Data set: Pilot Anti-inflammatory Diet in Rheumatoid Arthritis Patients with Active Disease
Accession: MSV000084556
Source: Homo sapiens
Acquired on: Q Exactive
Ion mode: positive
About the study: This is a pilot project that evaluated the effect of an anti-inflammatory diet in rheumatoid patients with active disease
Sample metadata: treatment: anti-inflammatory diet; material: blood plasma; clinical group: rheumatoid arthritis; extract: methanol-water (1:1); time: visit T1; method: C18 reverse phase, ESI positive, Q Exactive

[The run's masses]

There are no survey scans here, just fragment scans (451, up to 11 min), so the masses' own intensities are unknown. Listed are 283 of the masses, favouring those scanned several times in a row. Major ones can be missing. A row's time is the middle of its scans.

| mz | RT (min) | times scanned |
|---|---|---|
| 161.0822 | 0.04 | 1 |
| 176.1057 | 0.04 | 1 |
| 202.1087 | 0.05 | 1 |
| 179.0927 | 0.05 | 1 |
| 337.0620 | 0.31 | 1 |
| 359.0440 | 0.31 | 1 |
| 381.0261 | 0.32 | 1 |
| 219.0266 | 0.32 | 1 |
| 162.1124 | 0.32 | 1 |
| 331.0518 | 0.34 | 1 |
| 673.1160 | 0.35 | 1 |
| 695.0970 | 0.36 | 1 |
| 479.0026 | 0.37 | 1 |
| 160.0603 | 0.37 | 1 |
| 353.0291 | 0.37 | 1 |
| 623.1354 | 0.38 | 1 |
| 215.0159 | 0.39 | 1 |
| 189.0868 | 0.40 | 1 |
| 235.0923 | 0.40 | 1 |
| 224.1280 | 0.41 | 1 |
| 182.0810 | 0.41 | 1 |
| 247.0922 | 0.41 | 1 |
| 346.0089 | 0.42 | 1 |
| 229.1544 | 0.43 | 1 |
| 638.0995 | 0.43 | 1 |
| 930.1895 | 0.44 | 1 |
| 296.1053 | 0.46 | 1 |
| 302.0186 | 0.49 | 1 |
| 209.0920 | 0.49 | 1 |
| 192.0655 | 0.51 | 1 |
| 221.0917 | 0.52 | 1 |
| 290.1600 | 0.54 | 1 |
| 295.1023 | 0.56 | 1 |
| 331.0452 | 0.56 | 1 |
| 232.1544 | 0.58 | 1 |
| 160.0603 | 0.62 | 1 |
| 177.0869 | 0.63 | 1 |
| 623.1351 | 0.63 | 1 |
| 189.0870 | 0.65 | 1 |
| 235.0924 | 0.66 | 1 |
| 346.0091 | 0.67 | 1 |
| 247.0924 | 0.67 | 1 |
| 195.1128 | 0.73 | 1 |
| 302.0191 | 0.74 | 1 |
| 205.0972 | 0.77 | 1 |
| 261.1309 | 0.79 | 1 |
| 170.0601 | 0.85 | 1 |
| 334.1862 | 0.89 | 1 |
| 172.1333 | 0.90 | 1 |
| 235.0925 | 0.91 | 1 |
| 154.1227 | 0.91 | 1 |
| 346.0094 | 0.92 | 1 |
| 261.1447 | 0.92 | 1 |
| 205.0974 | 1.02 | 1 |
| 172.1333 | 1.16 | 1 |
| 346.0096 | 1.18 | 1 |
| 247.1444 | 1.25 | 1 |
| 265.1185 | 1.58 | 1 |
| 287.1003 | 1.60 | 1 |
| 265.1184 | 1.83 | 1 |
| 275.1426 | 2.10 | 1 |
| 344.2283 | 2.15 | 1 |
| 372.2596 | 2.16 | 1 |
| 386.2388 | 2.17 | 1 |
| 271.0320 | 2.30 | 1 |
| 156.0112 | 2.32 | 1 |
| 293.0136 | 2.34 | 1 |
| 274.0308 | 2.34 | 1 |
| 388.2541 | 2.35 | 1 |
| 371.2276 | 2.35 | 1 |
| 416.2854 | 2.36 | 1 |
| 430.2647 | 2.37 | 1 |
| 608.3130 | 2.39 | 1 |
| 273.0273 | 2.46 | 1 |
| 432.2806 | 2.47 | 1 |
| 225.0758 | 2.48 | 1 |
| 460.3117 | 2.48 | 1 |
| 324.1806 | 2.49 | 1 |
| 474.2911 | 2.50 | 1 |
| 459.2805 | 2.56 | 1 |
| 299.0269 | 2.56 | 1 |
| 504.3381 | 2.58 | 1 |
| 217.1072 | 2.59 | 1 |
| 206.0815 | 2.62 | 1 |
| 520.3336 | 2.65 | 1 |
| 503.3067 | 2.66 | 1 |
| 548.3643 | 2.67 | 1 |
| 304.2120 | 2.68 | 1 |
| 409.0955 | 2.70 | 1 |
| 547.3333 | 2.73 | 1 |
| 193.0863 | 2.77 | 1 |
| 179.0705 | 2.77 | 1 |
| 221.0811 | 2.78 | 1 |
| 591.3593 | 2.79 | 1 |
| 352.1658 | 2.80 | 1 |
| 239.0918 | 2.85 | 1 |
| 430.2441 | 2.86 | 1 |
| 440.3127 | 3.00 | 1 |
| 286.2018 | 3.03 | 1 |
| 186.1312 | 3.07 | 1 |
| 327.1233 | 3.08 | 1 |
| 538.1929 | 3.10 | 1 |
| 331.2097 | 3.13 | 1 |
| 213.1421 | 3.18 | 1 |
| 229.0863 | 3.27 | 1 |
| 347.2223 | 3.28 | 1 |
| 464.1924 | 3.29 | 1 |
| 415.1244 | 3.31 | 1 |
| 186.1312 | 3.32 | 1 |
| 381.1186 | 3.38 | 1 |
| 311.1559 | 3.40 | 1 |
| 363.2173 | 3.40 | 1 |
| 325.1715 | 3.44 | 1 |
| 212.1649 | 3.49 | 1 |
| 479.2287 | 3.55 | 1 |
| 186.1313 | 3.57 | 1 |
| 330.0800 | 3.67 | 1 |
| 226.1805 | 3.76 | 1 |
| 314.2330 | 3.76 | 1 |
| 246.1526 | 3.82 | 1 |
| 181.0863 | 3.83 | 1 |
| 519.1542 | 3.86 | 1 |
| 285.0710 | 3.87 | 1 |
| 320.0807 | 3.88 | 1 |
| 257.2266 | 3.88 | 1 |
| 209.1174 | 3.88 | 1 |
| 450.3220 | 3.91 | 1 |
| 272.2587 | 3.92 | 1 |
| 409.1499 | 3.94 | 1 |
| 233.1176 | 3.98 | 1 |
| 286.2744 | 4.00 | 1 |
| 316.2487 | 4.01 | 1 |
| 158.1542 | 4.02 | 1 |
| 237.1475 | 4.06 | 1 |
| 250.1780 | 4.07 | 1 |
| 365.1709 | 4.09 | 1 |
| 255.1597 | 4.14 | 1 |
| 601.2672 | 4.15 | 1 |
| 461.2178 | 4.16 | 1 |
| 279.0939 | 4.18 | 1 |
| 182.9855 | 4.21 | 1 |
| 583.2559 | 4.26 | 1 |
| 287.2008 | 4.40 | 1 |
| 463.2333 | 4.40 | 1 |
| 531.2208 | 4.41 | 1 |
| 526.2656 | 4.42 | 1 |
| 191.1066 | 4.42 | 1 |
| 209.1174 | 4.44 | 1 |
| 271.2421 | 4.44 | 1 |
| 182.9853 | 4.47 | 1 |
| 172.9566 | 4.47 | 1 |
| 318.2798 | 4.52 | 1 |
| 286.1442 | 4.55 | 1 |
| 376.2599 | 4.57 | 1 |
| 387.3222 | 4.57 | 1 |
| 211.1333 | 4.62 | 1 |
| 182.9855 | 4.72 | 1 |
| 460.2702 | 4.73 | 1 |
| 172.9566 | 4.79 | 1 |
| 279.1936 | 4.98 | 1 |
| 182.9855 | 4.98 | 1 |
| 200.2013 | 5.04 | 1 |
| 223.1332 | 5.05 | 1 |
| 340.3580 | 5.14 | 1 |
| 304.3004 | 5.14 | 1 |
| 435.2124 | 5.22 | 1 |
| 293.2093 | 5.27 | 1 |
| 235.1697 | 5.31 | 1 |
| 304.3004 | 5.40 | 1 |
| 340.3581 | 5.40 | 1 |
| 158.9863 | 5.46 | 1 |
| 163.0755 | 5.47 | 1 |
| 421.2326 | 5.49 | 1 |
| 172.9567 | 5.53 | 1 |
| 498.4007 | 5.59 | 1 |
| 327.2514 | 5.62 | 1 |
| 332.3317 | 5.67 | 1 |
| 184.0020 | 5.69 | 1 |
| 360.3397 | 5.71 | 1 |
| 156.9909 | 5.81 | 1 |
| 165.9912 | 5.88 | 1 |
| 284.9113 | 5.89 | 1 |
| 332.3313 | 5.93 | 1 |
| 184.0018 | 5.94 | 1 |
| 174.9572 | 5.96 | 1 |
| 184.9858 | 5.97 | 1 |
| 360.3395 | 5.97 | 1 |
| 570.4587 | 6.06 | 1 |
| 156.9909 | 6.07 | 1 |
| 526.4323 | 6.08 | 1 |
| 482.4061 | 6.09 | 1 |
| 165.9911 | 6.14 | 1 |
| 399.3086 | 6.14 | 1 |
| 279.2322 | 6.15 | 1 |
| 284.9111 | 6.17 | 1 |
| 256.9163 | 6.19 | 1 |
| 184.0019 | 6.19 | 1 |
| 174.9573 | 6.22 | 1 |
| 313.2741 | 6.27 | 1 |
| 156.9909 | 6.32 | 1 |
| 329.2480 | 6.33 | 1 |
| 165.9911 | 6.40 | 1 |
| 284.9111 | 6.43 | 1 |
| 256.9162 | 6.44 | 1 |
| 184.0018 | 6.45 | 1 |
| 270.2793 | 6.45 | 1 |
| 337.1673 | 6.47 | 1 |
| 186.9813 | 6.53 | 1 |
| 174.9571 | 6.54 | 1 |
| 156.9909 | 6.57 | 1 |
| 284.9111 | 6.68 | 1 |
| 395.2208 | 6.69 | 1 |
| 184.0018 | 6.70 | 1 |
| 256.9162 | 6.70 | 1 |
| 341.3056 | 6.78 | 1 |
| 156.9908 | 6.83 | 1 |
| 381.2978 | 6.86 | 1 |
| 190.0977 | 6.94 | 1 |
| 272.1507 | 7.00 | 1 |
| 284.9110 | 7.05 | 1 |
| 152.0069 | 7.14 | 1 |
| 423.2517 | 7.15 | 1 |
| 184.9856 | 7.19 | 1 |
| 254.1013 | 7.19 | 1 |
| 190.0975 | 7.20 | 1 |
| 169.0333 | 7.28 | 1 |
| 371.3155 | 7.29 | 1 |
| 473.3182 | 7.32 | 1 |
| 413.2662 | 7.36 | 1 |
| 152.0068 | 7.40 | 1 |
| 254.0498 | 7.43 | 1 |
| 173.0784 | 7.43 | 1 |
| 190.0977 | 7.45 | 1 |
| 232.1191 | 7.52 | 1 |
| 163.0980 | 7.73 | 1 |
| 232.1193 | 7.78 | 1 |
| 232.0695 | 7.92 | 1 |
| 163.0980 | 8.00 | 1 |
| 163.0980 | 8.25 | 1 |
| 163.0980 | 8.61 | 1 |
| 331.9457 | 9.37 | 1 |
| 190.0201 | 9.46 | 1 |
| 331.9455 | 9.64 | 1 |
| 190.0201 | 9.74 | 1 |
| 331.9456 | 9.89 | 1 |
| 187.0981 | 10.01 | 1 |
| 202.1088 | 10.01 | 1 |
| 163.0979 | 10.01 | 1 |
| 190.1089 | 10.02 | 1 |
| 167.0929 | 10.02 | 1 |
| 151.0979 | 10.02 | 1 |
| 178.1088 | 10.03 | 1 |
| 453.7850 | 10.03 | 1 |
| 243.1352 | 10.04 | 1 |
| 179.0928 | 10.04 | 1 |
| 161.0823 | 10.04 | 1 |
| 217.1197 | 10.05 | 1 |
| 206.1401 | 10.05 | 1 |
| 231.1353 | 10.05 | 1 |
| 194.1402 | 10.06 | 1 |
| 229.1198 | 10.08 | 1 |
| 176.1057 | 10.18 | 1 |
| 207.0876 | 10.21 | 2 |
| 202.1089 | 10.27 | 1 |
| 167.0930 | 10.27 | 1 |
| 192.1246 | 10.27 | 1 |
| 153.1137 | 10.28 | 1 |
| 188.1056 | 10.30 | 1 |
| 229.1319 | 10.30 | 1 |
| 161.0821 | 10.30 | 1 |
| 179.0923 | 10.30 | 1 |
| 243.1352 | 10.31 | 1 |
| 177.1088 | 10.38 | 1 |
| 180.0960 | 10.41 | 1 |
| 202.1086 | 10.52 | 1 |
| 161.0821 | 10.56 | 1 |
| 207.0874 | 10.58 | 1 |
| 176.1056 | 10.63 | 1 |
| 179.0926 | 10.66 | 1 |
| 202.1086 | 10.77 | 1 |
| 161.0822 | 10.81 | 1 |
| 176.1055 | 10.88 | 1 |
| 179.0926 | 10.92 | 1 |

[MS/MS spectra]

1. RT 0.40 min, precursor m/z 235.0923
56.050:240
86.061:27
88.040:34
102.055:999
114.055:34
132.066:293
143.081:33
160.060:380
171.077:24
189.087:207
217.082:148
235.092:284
Likely Ethylenediaminetriacetic acid, O=C(O)CNCCN(CC(=O)O)CC(=O)O (C8H14N2O6, [M+H]+). Confidence 0.71. Class: Carboxylic acids and derivatives.
Chance of each structure for C8H14N2O6 [M+H]+: Ethylenediaminetriacetic acid, O=C(O)CNCCN(CC(=O)O)CC(=O)O, p=71% | not listed, p=29%
Fragment ions: 235.092 precursor | 217.082 C8H13N2O5+ (H2O lost) | 189.087 C7H13N2O4+ (CH2O2 lost) | 160.060 C6H10NO4+ (*CCN(CC(=O)O)CC(=O)O) | 132.066 C5H10NO3+ (C3H5NO3 lost) | 102.055 C4H8NO2+ (*CCNCC(=O)O) | 56.050 C3H6N+ (C5H9NO6 lost)

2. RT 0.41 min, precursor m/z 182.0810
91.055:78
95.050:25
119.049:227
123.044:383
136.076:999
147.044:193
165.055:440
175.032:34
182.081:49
Putatively Tyrosine (C9H11NO3, [M+H]+): NC(Cc1ccc(O)cc1)C(=O)O. (Organic acids and derivatives / Carboxylic acids and derivatives).
Fragment ions: 182.081 precursor | 165.055 C9H9O3+ (NH3 lost) | 147.044 C9H7O2+ (H2O + NH3 lost) | 136.076 C8H10NO+ (CH2O2 lost) | 123.044 C7H7O2+ (C2H5NO lost) | 119.049 C8H7O+ (CH5NO2 lost) | 95.050 C6H7O+ (C3H5NO2 lost) | 91.055 C7H7+ (C2H5NO3 lost)

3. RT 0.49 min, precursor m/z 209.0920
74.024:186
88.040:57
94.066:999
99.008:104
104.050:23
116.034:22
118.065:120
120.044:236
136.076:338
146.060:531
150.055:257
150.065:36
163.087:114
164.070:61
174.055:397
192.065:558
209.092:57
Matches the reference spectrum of Kynurenine. Formula C10H12N2O3, ion [M+H]+, structure Nc1ccccc1C(=O)CC(N)C(=O)O. Belongs to Organic oxygen compounds > Organooxygen compounds.
Fragment ions: 209.092 precursor | 192.065 C10H10NO3+ (NH3 lost) | 174.055 C10H8NO2+ (H2O + NH3 lost) | 164.070 C9H10NO2+ (CH3NO lost) | 163.087 C9H11N2O+ (CH2O2 lost) | 150.055 C8H8NO2+ (C2H5NO lost) | 146.060 C9H8NO+ (CH5NO2 lost) | 136.076 C8H10NO+ (*CC(=O)c1ccccc1N) | 120.044 C7H6NO+ (*C(=O)c1ccccc1N) | 118.065 C8H8N+ (C2H5NO3 lost) | 116.034 C4H6NO3+ (*C(=O)CC(N)C(=O)O) | 104.050 C7H6N+ (C3H7NO3 lost) | 99.008 C4H3O3+ (C6H10N2 lost) | 94.066 C6H8N+ (*c1ccccc1N) | 88.040 C3H6NO2+ (C7H7NO lost) | 74.024 C2H4NO2+ (C8H9NO lost)

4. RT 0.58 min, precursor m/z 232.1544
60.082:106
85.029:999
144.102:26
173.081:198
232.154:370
Lipid CAR 4:0 (C11H22NO4, [M]+), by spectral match. Belongs to acylcarnitine.
Fragment ions: 232.154 precursor | 173.081 C8H13O4+ (C3H9N lost) | 144.102 C7H14NO2+ (C4H8O2 lost) | 85.029 C4H5O2+ (C7H17NO2 lost) | 60.082 C3H10N+ (C8H12O4 lost)

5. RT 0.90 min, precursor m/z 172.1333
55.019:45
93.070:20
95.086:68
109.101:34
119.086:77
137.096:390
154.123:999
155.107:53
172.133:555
gabapentin, C9H17NO2, [M+H]+, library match (level 2). SMILES NCC1(CC(=O)O)CCCCC1. Compound class: Organic acids and derivatives / Carboxylic acids and derivatives.
Fragment ions: 172.133 precursor | 155.107 C9H15O2+ (NH3 lost) | 154.123 C9H16NO+ (H2O lost) | 137.096 C9H13O+ (H2O + NH3 lost) | 119.086 C9H11+ (2 H2O + NH3 lost) | 109.101 C8H13+ (CH5NO2 lost) | 95.086 C7H11+ (C2H7NO2 lost) | 93.070 C7H9+ | 55.019 C3H3O+ (C6H15NO lost)

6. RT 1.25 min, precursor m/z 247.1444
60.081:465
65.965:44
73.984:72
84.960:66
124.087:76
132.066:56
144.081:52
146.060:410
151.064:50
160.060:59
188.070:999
Likely Hypaphorine, C[N+](C)(C)C(Cc1c[nH]c2ccccc12)C(=O)O (C14H19N2O2, [M]+). Confidence 0.88. Class: Carboxylic acids and derivatives.
Chance of each structure for C14H19N2O2 [M]+: Hypaphorine, C[N+](C)(C)C(Cc1c[nH]c2ccccc12)C(=O)O, p=88% | not listed, p=12%
Fragment ions: 188.070 C11H10NO2+ (*C(Cc1c[nH]c2ccccc12)C(=O)O) | 146.060 C9H8NO+ (C5H11NO lost) | 144.081 C10H10N+ (C4H9NO2 lost) | 60.081 C3H10N+ protonated trimethylamine

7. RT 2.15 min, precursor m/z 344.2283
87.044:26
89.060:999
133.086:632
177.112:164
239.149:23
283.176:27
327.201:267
Best structure, with high confidence: heptaethylene glycol, OCCOCCOCCOCCOCCOCCOCCO (C14H30O8, [M+NH4]+). Confidence 0.96. Class: Organooxygen compounds.
Chance of each structure for C14H30O8 [M+NH4]+: heptaethylene glycol, OCCOCCOCCOCCOCCOCCOCCO, p=96% | not listed, p=4%
Fragment ions: 327.201 C14H31O8+ (NH3 lost) | 177.112 C8H17O4+ (*CCOCCOCCOCCO) | 133.086 C6H13O3+ (*CCOCCOCCO) | 89.060 C4H9O2+ (*CCOCCO)

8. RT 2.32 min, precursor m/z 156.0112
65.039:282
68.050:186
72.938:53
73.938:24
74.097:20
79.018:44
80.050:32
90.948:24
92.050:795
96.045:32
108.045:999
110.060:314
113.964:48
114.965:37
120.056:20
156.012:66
Likely Sulfanilic acid, Nc1ccc(S(=O)(=O)O)cc1 (C6H7NO3S, [M+H-H2O]+). Confidence 0.86. Class: Benzene and substituted derivatives.
Chance of each structure for C6H7NO3S [M+H-H2O]+: Sulfanilic acid, Nc1ccc(S(=O)(=O)O)cc1, p=86% | not listed, p=14%
Fragment ions: 156.012 precursor | 113.964 C3NO2S+ (C3H6 lost) | 108.045 C6H6NO+ (OS lost) | 92.050 C6H6N+ (*c1ccc(N)cc1) | 79.018 C5H3O+ (CH3NOS lost) | 68.050 C4H6N+ (C2O2S lost) | 65.039 C5H5+ (CHNO2S lost)

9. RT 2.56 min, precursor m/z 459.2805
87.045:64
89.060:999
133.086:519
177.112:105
Best structure, with high confidence: decaethylene glycol, OCCOCCOCCOCCOCCOCCOCCOCCOCCOCCO (C20H42O11, [M+H]+). Confidence 0.92. Class: Organooxygen compounds.
Chance of each structure for C20H42O11 [M+H]+: decaethylene glycol, OCCOCCOCCOCCOCCOCCOCCOCCOCCOCCO, p=92% | not listed, p=8%
Fragment ions: 177.112 C8H17O4+ (*CCOCCOCCOCCO) | 133.086 C6H13O3+ (*CCOCCOCCO) | 89.060 C4H9O2+ (*CCOCCO) | 87.045 C4H7O2+

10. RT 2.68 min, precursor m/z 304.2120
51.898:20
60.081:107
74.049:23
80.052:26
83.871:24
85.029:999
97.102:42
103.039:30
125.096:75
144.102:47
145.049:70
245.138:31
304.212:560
acylcarnitine; CAR 8:0;O; C15H29NO5; [M+H]+.
Fragment ions: 304.212 precursor | 145.049 C6H9O4+ (C9H21NO lost) | 144.102 C7H14NO2+ (C8H16O3 lost) | 125.096 C8H13O+ (C7H17NO4 lost) | 97.102 C7H13+ | 85.029 C4H5O2+ | 60.081 C3H10N+

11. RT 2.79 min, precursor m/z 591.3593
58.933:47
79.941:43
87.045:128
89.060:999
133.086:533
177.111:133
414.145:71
Best structure, with high confidence: HO-PEG13-OH, OCCOCCOCCOCCOCCOCCOCCOCCOCCOCCOCCOCCOCCO (C26H54O14, [M+H]+). Confidence 0.96. Class: Organooxygen compounds.
Chance of each structure for C26H54O14 [M+H]+: HO-PEG13-OH, OCCOCCOCCOCCOCCOCCOCCOCCOCCOCCOCCOCCOCCO, p=96% | not listed, p=4%
Fragment ions: 177.111 C8H17O4+ (*CCOCCOCCOCCO) | 133.086 C6H13O3+ (*CCOCCOCCO) | 89.060 C4H9O2+ (*CCOCCO) | 87.045 C4H7O2+

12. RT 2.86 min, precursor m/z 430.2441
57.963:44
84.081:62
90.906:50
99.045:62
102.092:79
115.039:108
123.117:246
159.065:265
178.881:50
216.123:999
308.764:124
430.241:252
Likely COC(=O)CCC(=O)OCCN1C(C)(C)CC(OC(=O)CCC(=O)OC)CC1(C)C (C21H35NO8, [M+H]+). Confidence 0.76. Class: Carboxylic acids and derivatives.
Chance of each structure for C21H35NO8 [M+H]+: COC(=O)CCC(=O)OCCN1C(C)(C)CC(OC(=O)CCC(=O)OC)CC1(C)C, p=76% | not listed, p=24%
Fragment ions: 430.241 precursor | 216.123 C10H18NO4+ | 159.065 C7H11O4+ (*CCOC(=O)CCC(=O)OC) | 123.117 C9H15+ | 115.039 C5H7O3+ (*C(=O)CCC(=O)OC) | 102.092 C5H12NO+ | 99.045 C5H7O2+ | 84.081 C5H10N+ tetrahydropyridinium (piperidine type)

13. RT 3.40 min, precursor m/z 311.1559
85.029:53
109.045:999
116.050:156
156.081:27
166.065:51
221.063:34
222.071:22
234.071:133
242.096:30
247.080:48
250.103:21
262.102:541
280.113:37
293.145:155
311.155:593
Tentative: N-desmethyl-citalopram (C19H19FN2O, [M+H]+), CNCCCC1(c2ccc(F)cc2)OCc2cc(C#N)ccc21, or a close isomer.
Fragment ions: 311.155 precursor | 293.145 C19H18FN2+ (H2O lost) | 262.102 C18H13FN+ | 250.103 C17H13FN+ (C2H7NO lost) | 234.071 C16H9FN+ | 222.071 C15H9FN+ (C4H11NO lost) | 166.065 C12H8N+ (C7H12FNO lost) | 156.081 C11H10N+ (C8H10FNO lost) | 109.045 C7H6F+

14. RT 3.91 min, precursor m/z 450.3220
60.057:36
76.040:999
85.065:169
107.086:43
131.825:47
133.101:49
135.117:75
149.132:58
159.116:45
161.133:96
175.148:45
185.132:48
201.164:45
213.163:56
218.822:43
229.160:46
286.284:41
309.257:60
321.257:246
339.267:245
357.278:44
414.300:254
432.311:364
[M+H]+ of C26H43NO5; probably Glycoursodeoxycholic acid, CC(CCC(=O)NCC(=O)O)C1CCC2C3C(O)CC4CC(O)CCC4(C)C3CCC12C or a near isomer. Confidence 0.90. Class: Steroids and steroid derivatives.
Fragment ions: 432.311 C26H42NO4+ (H2O lost) | 414.300 C26H40NO3+ (2 H2O lost) | 321.257 C24H33+ | 229.160 C16H21O+ | 213.163 C16H21+ | 201.164 C15H21+ | 185.132 C14H17+ | 175.148 C13H19+ | 161.133 C12H17+ | 159.116 C12H15+ | 149.132 C11H17+ | 135.117 C10H15+ | 133.101 C10H13+ | 107.086 C8H11+ | 85.065 C5H9O+ | 76.040 C2H6NO2+

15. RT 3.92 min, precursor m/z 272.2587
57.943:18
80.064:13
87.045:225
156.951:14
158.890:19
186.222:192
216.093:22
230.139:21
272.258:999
[M]+ of C16H34NO2; probably 3-carboxypropyl-decyl-dimethylazanium, CCCCCCCCCC[N+](C)(C)CCCC(=O)O or a near isomer. Confidence 0.75. Class: Fatty Acyls.
Fragment ions: 272.258 precursor | 186.222 C12H28N+ (C4H6O2 lost) | 87.045 C4H7O2+ (C12H27N lost)

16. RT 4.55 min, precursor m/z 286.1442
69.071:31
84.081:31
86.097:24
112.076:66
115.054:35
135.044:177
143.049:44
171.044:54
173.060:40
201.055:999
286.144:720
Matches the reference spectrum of Piperine. Formula C17H19NO3, ion [M+H]+, structure O=C(C=CC=Cc1ccc2c(c1)OCO2)N1CCCCC1. Belongs to Alkaloids and derivatives.
Fragment ions: 286.144 precursor | 201.055 C12H9O3+ (*C(=O)C=CC=Cc1ccc2c(c1)OCO2) | 173.060 C11H9O2+ (*C=CC=Cc1ccc2c(c1)OCO2) | 171.044 C11H7O2+ (C6H13NO lost) | 143.049 C10H7O+ (C7H13NO2 lost) | 135.044 C8H7O2+ (C9H13NO lost) | 115.054 C9H7+ (C8H13NO3 lost) | 112.076 C6H10NO+ (*C(=O)N1CCCCC1) | 86.097 C5H12N+ (*N1CCCCC1) | 84.081 C5H10N+ tetrahydropyridinium (piperidine type) | 69.071 C5H9+

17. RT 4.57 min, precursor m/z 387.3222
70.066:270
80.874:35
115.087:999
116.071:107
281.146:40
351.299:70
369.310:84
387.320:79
[M+H]+ of C21H42N2O4; a weak lead is 3-hydroxyhexadecanoyl ornithine, CCCCCCCCCCCCCC(O)CC(=O)NC(CCCN)C(=O)O or something close to it. Confidence 0.56. Class: Carboxylic acids and derivatives.
Fragment ions: 387.320 precursor | 116.071 C5H10NO2+ | 115.087 C5H11N2O+ | 70.066 C4H8N+

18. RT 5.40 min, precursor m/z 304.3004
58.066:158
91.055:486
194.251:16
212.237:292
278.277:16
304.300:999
Benzododecinium, CCCCCCCCCCCC[N+](C)(C)Cc1ccccc1 or a close isomer (C21H38N, [M]+). Confidence 0.97. Class: Benzene and substituted derivatives.
Fragment ions: 304.300 precursor | 212.237 C14H30N+ (C7H8 lost) | 91.055 C7H7+ | 58.066 C3H8N+

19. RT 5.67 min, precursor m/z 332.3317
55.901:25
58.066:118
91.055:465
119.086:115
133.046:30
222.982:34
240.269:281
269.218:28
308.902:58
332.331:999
Benzyl-dimethyl-tetradecylammonium, CCCCCCCCCCCCCC[N+](C)(C)Cc1ccccc1 or a close isomer (C23H42N, [M]+). Confidence 0.93. Class: Benzene and substituted derivatives.
Fragment ions: 332.331 precursor | 240.269 C16H34N+ (C7H8 lost) | 119.086 C9H11+ | 91.055 C7H7+ | 58.066 C3H8N+

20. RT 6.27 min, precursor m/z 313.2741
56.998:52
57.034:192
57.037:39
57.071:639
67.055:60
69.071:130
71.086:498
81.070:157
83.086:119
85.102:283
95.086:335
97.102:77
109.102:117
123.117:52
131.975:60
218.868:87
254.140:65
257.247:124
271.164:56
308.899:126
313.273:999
Probably MG 16:0, C19H38O4, as [M+H-H2O]+. Confidence 0.82.
Fragment ions: 313.273 precursor | 257.247 C16H33O2+ (C3H4O lost) | 123.117 C9H15+ (C10H22O3 lost) | 109.102 C8H13+ | 97.102 C7H13+ | 95.086 C7H11+ | 85.102 C6H13+ | 83.086 C6H11+ | 81.070 C6H9+ | 71.086 C5H11+ | 69.071 C5H9+ | 67.055 C5H7+ | 57.071 C4H9+ | 57.034 C3H5O+

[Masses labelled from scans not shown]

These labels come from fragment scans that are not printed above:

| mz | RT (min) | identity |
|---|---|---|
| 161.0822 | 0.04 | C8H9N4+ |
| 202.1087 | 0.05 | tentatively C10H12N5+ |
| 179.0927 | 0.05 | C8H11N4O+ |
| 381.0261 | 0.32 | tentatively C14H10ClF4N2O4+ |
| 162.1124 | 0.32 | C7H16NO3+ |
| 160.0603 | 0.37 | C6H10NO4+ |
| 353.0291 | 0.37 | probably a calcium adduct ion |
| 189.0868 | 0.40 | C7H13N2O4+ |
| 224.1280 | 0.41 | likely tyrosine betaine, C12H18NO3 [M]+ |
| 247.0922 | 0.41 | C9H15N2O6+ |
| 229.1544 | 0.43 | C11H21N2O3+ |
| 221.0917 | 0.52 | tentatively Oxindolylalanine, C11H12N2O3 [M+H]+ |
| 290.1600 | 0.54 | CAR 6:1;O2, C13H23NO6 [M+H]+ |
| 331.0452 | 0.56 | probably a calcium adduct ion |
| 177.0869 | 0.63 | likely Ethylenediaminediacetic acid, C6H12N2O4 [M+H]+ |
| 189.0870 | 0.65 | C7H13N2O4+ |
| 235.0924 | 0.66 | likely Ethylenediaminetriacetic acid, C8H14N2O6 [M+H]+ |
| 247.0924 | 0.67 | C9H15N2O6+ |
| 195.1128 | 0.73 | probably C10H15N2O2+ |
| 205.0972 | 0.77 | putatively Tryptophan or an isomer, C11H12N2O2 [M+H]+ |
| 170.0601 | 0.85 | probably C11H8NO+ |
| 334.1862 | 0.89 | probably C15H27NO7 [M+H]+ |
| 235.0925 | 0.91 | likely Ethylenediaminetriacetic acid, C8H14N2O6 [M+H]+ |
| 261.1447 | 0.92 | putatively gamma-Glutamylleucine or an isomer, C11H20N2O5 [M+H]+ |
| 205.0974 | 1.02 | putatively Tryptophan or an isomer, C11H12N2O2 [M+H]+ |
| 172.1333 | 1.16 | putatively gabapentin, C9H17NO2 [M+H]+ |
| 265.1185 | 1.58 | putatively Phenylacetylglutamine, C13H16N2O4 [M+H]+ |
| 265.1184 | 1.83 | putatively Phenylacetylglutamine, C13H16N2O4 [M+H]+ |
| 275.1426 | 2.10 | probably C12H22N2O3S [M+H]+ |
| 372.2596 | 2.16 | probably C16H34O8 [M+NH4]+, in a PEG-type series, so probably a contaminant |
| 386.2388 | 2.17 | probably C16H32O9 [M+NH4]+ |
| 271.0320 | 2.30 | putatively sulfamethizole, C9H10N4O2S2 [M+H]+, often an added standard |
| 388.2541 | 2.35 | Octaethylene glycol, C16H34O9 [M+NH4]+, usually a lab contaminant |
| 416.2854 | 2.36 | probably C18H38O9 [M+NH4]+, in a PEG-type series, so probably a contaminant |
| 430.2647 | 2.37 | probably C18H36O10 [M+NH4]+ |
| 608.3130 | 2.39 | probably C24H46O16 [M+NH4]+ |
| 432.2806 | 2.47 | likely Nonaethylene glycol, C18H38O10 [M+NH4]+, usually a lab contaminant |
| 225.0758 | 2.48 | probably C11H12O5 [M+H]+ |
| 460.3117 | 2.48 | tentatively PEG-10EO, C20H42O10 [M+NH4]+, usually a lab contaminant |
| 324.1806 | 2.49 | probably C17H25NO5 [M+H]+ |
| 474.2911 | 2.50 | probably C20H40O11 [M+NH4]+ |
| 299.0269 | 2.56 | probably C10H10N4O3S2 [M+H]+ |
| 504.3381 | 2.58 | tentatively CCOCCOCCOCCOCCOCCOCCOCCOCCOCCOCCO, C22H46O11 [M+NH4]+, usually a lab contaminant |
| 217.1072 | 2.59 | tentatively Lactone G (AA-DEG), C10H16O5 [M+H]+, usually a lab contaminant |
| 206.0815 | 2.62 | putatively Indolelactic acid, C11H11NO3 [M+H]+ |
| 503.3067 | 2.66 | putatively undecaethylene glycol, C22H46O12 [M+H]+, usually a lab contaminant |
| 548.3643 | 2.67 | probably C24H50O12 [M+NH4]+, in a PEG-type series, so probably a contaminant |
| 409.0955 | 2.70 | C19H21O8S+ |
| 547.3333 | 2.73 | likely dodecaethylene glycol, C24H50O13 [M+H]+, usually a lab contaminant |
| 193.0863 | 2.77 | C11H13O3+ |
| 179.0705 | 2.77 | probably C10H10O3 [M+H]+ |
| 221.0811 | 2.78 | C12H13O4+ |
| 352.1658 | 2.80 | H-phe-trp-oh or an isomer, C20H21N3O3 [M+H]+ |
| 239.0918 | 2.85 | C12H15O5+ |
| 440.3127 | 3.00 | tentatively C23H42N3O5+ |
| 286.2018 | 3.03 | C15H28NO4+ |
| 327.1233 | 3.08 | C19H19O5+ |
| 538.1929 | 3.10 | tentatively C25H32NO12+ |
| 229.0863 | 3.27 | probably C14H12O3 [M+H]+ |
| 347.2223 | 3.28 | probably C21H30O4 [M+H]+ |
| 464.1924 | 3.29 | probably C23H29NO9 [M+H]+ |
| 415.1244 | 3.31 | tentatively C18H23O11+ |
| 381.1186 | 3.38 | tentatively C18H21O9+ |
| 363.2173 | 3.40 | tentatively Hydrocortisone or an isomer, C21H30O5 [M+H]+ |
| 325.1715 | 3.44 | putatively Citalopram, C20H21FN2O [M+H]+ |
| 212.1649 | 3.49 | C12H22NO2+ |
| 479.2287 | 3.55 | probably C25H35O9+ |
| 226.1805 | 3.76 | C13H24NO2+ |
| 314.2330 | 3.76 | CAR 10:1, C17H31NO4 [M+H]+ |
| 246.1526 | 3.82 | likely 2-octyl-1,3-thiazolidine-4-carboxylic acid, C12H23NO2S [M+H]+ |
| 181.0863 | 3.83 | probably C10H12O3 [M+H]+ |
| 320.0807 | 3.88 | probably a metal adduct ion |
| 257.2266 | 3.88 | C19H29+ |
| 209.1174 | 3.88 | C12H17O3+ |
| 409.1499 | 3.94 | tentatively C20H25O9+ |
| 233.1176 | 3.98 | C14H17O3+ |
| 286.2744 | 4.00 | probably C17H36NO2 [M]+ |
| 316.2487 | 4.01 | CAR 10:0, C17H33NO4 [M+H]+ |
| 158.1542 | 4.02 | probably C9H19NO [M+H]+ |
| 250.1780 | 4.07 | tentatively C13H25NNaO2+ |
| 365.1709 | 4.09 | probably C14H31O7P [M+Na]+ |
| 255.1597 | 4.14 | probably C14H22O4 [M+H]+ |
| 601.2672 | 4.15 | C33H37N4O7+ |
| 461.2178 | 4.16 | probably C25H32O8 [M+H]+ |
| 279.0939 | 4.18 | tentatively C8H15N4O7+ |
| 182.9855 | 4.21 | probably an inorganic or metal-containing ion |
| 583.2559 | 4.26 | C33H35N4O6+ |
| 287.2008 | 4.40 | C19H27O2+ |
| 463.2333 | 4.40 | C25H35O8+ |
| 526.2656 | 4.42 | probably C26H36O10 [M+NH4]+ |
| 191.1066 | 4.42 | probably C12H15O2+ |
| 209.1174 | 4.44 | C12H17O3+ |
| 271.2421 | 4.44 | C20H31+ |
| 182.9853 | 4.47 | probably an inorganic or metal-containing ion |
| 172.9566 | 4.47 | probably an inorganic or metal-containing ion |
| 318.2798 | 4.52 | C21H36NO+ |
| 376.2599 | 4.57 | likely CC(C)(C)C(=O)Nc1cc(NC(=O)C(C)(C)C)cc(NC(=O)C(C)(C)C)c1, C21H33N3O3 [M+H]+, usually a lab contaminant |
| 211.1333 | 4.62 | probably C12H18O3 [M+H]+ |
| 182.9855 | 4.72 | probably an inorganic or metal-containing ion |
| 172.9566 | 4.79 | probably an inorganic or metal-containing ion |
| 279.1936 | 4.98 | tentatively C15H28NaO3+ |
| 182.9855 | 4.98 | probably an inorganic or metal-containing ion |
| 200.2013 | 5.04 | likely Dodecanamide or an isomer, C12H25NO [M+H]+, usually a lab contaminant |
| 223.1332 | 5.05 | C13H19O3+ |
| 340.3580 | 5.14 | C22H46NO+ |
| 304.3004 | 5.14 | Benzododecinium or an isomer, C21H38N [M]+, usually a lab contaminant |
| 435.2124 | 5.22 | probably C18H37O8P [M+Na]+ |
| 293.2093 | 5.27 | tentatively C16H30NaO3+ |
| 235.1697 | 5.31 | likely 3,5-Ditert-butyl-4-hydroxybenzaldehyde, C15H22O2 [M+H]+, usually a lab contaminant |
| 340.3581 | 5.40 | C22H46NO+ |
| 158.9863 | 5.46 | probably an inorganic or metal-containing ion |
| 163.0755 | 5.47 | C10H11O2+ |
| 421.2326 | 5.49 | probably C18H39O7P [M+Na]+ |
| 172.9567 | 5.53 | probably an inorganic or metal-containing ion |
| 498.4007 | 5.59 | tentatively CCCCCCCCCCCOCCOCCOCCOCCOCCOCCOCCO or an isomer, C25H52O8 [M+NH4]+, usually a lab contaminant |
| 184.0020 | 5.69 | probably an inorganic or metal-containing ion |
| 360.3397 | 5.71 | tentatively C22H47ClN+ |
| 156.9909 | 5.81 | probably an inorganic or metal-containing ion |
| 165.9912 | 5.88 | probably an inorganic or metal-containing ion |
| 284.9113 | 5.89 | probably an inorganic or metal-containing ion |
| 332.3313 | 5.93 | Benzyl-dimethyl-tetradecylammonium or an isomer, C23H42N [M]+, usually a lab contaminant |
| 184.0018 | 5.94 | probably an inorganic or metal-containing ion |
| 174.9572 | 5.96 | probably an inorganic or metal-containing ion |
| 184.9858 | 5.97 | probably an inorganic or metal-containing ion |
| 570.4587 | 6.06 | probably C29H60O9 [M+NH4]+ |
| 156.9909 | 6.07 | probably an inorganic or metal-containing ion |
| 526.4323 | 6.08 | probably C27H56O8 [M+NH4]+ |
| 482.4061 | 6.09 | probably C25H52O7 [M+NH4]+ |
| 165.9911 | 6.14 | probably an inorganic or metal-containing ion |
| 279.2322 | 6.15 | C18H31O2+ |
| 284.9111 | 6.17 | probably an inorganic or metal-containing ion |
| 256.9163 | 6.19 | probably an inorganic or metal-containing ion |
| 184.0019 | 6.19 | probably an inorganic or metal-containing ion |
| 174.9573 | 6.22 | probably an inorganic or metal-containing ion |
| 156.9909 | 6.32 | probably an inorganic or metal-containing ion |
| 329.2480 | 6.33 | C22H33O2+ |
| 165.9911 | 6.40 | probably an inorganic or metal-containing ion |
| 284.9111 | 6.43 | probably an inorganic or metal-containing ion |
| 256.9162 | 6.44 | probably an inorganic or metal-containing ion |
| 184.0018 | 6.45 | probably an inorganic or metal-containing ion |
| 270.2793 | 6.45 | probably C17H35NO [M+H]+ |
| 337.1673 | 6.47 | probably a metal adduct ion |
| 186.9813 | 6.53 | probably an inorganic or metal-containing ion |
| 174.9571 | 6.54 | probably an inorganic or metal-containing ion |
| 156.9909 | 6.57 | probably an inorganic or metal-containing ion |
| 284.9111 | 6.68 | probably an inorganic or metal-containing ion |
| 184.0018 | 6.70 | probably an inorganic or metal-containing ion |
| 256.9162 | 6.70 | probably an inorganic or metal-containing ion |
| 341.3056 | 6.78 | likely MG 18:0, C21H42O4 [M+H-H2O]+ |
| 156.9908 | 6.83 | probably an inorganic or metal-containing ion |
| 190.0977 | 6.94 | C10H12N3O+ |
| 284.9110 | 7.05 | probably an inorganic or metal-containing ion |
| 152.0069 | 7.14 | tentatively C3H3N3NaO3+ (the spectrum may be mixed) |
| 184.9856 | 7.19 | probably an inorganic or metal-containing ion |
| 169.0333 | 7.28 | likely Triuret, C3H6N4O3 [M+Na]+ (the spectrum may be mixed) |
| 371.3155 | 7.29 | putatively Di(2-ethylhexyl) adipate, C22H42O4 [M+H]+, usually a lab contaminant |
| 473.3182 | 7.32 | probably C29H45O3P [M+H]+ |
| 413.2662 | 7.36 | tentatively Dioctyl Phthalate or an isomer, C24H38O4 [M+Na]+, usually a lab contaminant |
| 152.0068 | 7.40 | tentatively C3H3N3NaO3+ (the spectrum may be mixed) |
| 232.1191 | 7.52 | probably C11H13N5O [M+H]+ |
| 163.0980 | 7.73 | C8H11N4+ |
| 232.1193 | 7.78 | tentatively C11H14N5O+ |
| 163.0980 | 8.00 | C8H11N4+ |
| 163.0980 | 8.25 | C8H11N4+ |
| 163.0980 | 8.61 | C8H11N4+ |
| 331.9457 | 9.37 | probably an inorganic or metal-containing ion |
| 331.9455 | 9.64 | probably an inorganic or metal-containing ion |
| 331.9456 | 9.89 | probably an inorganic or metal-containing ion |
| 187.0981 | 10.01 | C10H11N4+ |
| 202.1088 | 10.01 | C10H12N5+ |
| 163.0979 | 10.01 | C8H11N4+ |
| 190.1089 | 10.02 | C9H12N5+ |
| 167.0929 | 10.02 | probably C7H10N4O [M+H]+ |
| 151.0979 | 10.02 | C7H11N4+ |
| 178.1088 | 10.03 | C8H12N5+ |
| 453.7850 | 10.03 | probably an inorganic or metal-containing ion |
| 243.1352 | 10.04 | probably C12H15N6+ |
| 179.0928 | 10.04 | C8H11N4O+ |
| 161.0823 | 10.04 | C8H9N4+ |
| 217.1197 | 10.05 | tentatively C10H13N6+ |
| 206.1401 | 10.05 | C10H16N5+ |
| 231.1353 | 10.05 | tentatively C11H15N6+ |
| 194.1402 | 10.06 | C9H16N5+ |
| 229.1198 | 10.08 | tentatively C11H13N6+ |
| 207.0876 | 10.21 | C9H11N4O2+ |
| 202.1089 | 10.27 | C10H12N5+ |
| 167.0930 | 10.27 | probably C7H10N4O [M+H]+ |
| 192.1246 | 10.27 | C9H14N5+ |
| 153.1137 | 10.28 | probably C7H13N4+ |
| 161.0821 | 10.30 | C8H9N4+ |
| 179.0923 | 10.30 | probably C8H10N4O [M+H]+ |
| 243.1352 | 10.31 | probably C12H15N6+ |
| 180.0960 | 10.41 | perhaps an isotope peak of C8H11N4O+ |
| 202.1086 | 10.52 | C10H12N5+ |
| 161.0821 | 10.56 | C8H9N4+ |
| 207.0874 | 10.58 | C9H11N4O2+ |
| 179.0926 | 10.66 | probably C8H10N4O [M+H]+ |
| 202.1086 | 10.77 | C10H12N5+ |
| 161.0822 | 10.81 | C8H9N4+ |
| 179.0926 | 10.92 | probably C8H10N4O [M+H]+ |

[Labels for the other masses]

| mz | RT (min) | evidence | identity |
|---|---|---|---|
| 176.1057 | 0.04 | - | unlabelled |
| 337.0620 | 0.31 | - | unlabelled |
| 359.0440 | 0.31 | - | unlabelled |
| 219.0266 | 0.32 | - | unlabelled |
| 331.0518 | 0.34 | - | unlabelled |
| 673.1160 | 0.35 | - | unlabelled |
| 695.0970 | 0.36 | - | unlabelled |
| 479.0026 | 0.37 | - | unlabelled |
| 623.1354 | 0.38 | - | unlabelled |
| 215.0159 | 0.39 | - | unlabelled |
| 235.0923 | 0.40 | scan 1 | likely Ethylenediaminetriacetic acid, C8H14N2O6 [M+H]+ |
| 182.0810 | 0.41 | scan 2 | putatively Tyrosine, C9H11NO3 [M+H]+ |
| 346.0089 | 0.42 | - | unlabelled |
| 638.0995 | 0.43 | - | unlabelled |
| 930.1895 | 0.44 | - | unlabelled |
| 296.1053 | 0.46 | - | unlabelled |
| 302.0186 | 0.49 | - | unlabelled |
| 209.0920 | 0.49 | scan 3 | putatively Kynurenine, C10H12N2O3 [M+H]+ |
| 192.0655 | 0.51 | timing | probably [M+H-NH3]+ of the molecule that gives 209.0920 (putatively Kynurenine) |
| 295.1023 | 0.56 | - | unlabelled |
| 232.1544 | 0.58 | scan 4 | putatively CAR 4:0, C11H22NO4 [M]+ |
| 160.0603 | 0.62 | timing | probably [M+H-NH3]+ of the molecule that gives 177.0869 (likely Ethylenediaminediacetic acid) |
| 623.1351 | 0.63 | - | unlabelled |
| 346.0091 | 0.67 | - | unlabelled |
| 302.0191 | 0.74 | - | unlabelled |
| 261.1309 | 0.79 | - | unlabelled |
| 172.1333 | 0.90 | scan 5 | putatively gabapentin, C9H17NO2 [M+H]+ |
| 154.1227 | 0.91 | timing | probably [M+H-H2O]+ of the molecule that gives 172.1333 (putatively gabapentin) |
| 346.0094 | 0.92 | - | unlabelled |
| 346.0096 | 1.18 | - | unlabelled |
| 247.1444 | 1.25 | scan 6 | likely Hypaphorine, C14H19N2O2 [M]+ |
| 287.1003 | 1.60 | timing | probably [M+Na]+ of the molecule that gives 265.1185 (putatively Phenylacetylglutamine) |
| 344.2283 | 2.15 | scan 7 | heptaethylene glycol, C14H30O8 [M+NH4]+, usually a lab contaminant |
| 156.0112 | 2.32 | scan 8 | likely Sulfanilic acid, C6H7NO3S [M+H-H2O]+, usually a lab contaminant |
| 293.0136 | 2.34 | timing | probably [M+Na]+ of the molecule that gives 271.0320 (putatively sulfamethizole), often an added standard |
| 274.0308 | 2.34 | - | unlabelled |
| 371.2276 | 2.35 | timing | probably [M+H]+ of the molecule that gives 388.2541 (Octaethylene glycol), usually a lab contaminant |
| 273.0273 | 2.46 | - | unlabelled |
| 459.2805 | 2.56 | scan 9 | decaethylene glycol, C20H42O11 [M+H]+, usually a lab contaminant |
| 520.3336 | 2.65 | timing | probably [M+NH4]+ of the molecule that gives 503.3067 (putatively undecaethylene glycol), usually a lab contaminant |
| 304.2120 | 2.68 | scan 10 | CAR 8:0;O, C15H29NO5 [M+H]+ |
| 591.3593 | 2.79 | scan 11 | HO-PEG13-OH, C26H54O14 [M+H]+, usually a lab contaminant |
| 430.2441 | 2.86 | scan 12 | likely COC(=O)CCC(=O)OCCN1C(C)(C)CC(OC(=O)CCC(=O)OC)CC1(C)C, C21H35NO8 [M+H]+, usually a lab contaminant |
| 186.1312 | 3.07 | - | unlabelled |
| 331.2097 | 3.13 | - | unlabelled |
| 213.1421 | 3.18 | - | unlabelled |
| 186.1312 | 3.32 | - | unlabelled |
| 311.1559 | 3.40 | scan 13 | tentatively N-desmethyl-citalopram or an isomer, C19H19FN2O [M+H]+ |
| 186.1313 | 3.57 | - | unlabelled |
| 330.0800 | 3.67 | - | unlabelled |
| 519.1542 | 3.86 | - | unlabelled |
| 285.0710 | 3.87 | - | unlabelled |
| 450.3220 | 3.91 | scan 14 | likely Glycoursodeoxycholic acid or an isomer, C26H43NO5 [M+H]+ |
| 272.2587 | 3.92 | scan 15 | likely 3-carboxypropyl-decyl-dimethylazanium or an isomer, C16H34NO2 [M]+, usually a lab contaminant |
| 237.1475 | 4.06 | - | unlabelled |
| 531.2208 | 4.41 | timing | probably [M+Na]+ of the molecule that gives 526.2656 (C26H36O10) |
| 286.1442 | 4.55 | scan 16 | putatively Piperine, C17H19NO3 [M+H]+ |
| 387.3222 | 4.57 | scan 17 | tentatively 3-hydroxyhexadecanoyl ornithine or an isomer, C21H42N2O4 [M+H]+ |
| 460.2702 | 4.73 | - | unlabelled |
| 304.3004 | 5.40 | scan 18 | Benzododecinium or an isomer, C21H38N [M]+, usually a lab contaminant |
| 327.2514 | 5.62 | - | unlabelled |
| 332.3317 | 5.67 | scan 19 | Benzyl-dimethyl-tetradecylammonium or an isomer, C23H42N [M]+, usually a lab contaminant |
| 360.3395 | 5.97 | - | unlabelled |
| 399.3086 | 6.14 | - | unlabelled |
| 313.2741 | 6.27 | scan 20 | likely MG 16:0, C19H38O4 [M+H-H2O]+ |
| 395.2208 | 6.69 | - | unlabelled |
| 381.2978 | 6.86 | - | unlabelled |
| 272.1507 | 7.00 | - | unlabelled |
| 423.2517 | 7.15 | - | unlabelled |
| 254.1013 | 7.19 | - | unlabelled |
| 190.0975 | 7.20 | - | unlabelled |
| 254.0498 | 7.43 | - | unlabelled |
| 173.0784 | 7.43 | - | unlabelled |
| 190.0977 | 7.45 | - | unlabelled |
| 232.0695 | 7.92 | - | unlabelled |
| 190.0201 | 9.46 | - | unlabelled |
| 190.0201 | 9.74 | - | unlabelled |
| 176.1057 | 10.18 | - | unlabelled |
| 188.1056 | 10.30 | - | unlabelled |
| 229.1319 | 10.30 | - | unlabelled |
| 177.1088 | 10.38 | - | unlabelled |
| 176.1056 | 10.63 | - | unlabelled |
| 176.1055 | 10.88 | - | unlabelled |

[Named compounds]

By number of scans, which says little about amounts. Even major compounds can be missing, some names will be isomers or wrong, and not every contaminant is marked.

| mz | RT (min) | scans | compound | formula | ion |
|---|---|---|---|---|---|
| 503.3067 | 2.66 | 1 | putatively undecaethylene glycol, usually a lab contaminant | C22H46O12 | [M+H]+ |
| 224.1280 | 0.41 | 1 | likely tyrosine betaine | C12H18NO3 | [M]+ |
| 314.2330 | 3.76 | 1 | CAR 10:1 | C17H31NO4 | [M+H]+ |
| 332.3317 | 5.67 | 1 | Benzyl-dimethyl-tetradecylammonium or an isomer, usually a lab contaminant | C23H42N | [M]+ |
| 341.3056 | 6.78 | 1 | likely MG 18:0 | C21H42O4 | [M+H-H2O]+ |
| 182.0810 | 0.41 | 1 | putatively Tyrosine | C9H11NO3 | [M+H]+ |
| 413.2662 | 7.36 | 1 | tentatively Dioctyl Phthalate or an isomer, usually a lab contaminant | C24H38O4 | [M+Na]+ |
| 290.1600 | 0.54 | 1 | CAR 6:1;O2 | C13H23NO6 | [M+H]+ |
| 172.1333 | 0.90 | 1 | putatively gabapentin | C9H17NO2 | [M+H]+ |
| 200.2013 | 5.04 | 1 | likely Dodecanamide or an isomer, usually a lab contaminant | C12H25NO | [M+H]+ |
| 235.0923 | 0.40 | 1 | likely Ethylenediaminetriacetic acid | C8H14N2O6 | [M+H]+ |
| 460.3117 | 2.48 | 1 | tentatively PEG-10EO, usually a lab contaminant | C20H42O10 | [M+NH4]+ |
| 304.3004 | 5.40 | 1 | Benzododecinium or an isomer, usually a lab contaminant | C21H38N | [M]+ |
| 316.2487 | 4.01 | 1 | CAR 10:0 | C17H33NO4 | [M+H]+ |
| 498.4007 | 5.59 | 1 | tentatively CCCCCCCCCCCOCCOCCOCCOCCOCCOCCOCCO or an isomer, usually a lab contaminant | C25H52O8 | [M+NH4]+ |
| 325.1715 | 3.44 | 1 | putatively Citalopram | C20H21FN2O | [M+H]+ |
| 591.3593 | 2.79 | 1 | HO-PEG13-OH, usually a lab contaminant | C26H54O14 | [M+H]+ |
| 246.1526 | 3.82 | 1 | likely 2-octyl-1,3-thiazolidine-4-carboxylic acid | C12H23NO2S | [M+H]+ |
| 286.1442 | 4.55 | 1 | putatively Piperine | C17H19NO3 | [M+H]+ |
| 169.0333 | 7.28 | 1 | likely Triuret (the spectrum may be mixed) | C3H6N4O3 | [M+Na]+ |
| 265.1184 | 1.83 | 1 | putatively Phenylacetylglutamine | C13H16N2O4 | [M+H]+ |
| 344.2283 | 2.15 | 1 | heptaethylene glycol, usually a lab contaminant | C14H30O8 | [M+NH4]+ |
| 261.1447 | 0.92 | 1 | putatively gamma-Glutamylleucine or an isomer | C11H20N2O5 | [M+H]+ |
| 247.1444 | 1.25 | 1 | likely Hypaphorine | C14H19N2O2 | [M]+ |
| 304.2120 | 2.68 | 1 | CAR 8:0;O | C15H29NO5 | [M+H]+ |
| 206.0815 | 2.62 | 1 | putatively Indolelactic acid | C11H11NO3 | [M+H]+ |
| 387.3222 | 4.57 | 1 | tentatively 3-hydroxyhexadecanoyl ornithine or an isomer | C21H42N2O4 | [M+H]+ |
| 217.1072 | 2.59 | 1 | tentatively Lactone G (AA-DEG), usually a lab contaminant | C10H16O5 | [M+H]+ |
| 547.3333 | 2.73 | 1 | likely dodecaethylene glycol, usually a lab contaminant | C24H50O13 | [M+H]+ |
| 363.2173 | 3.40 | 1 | tentatively Hydrocortisone or an isomer | C21H30O5 | [M+H]+ |
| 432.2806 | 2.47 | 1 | likely Nonaethylene glycol, usually a lab contaminant | C18H38O10 | [M+NH4]+ |
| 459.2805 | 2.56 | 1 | decaethylene glycol, usually a lab contaminant | C20H42O11 | [M+H]+ |
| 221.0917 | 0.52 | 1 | tentatively Oxindolylalanine | C11H12N2O3 | [M+H]+ |
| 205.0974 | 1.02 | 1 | putatively Tryptophan or an isomer | C11H12N2O2 | [M+H]+ |
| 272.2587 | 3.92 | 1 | likely 3-carboxypropyl-decyl-dimethylazanium or an isomer, usually a lab contaminant | C16H34NO2 | [M]+ |
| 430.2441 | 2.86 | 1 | likely COC(=O)CCC(=O)OCCN1C(C)(C)CC(OC(=O)CCC(=O)OC)CC1(C)C, usually a lab contaminant | C21H35NO8 | [M+H]+ |
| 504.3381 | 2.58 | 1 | tentatively CCOCCOCCOCCOCCOCCOCCOCCOCCOCCOCCO, usually a lab contaminant | C22H46O11 | [M+NH4]+ |
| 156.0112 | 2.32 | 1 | likely Sulfanilic acid, usually a lab contaminant | C6H7NO3S | [M+H-H2O]+ |
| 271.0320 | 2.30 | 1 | putatively sulfamethizole, often an added standard | C9H10N4O2S2 | [M+H]+ |
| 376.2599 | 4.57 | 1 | likely CC(C)(C)C(=O)Nc1cc(NC(=O)C(C)(C)C)cc(NC(=O)C(C)(C)C)c1, usually a lab contaminant | C21H33N3O3 | [M+H]+ |
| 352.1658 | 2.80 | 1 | H-phe-trp-oh or an isomer | C20H21N3O3 | [M+H]+ |
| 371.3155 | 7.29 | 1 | putatively Di(2-ethylhexyl) adipate, usually a lab contaminant | C22H42O4 | [M+H]+ |
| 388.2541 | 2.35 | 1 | Octaethylene glycol, usually a lab contaminant | C16H34O9 | [M+NH4]+ |
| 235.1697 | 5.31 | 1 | likely 3,5-Ditert-butyl-4-hydroxybenzaldehyde, usually a lab contaminant | C15H22O2 | [M+H]+ |
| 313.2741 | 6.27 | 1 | likely MG 16:0 | C19H38O4 | [M+H-H2O]+ |
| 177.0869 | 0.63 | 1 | likely Ethylenediaminediacetic acid | C6H12N2O4 | [M+H]+ |
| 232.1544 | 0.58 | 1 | putatively CAR 4:0 | C11H22NO4 | [M]+ |
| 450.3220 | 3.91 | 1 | likely Glycoursodeoxycholic acid or an isomer | C26H43NO5 | [M+H]+ |
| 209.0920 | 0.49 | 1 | putatively Kynurenine | C10H12N2O3 | [M+H]+ |
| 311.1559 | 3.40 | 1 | tentatively N-desmethyl-citalopram or an isomer | C19H19FN2O | [M+H]+ |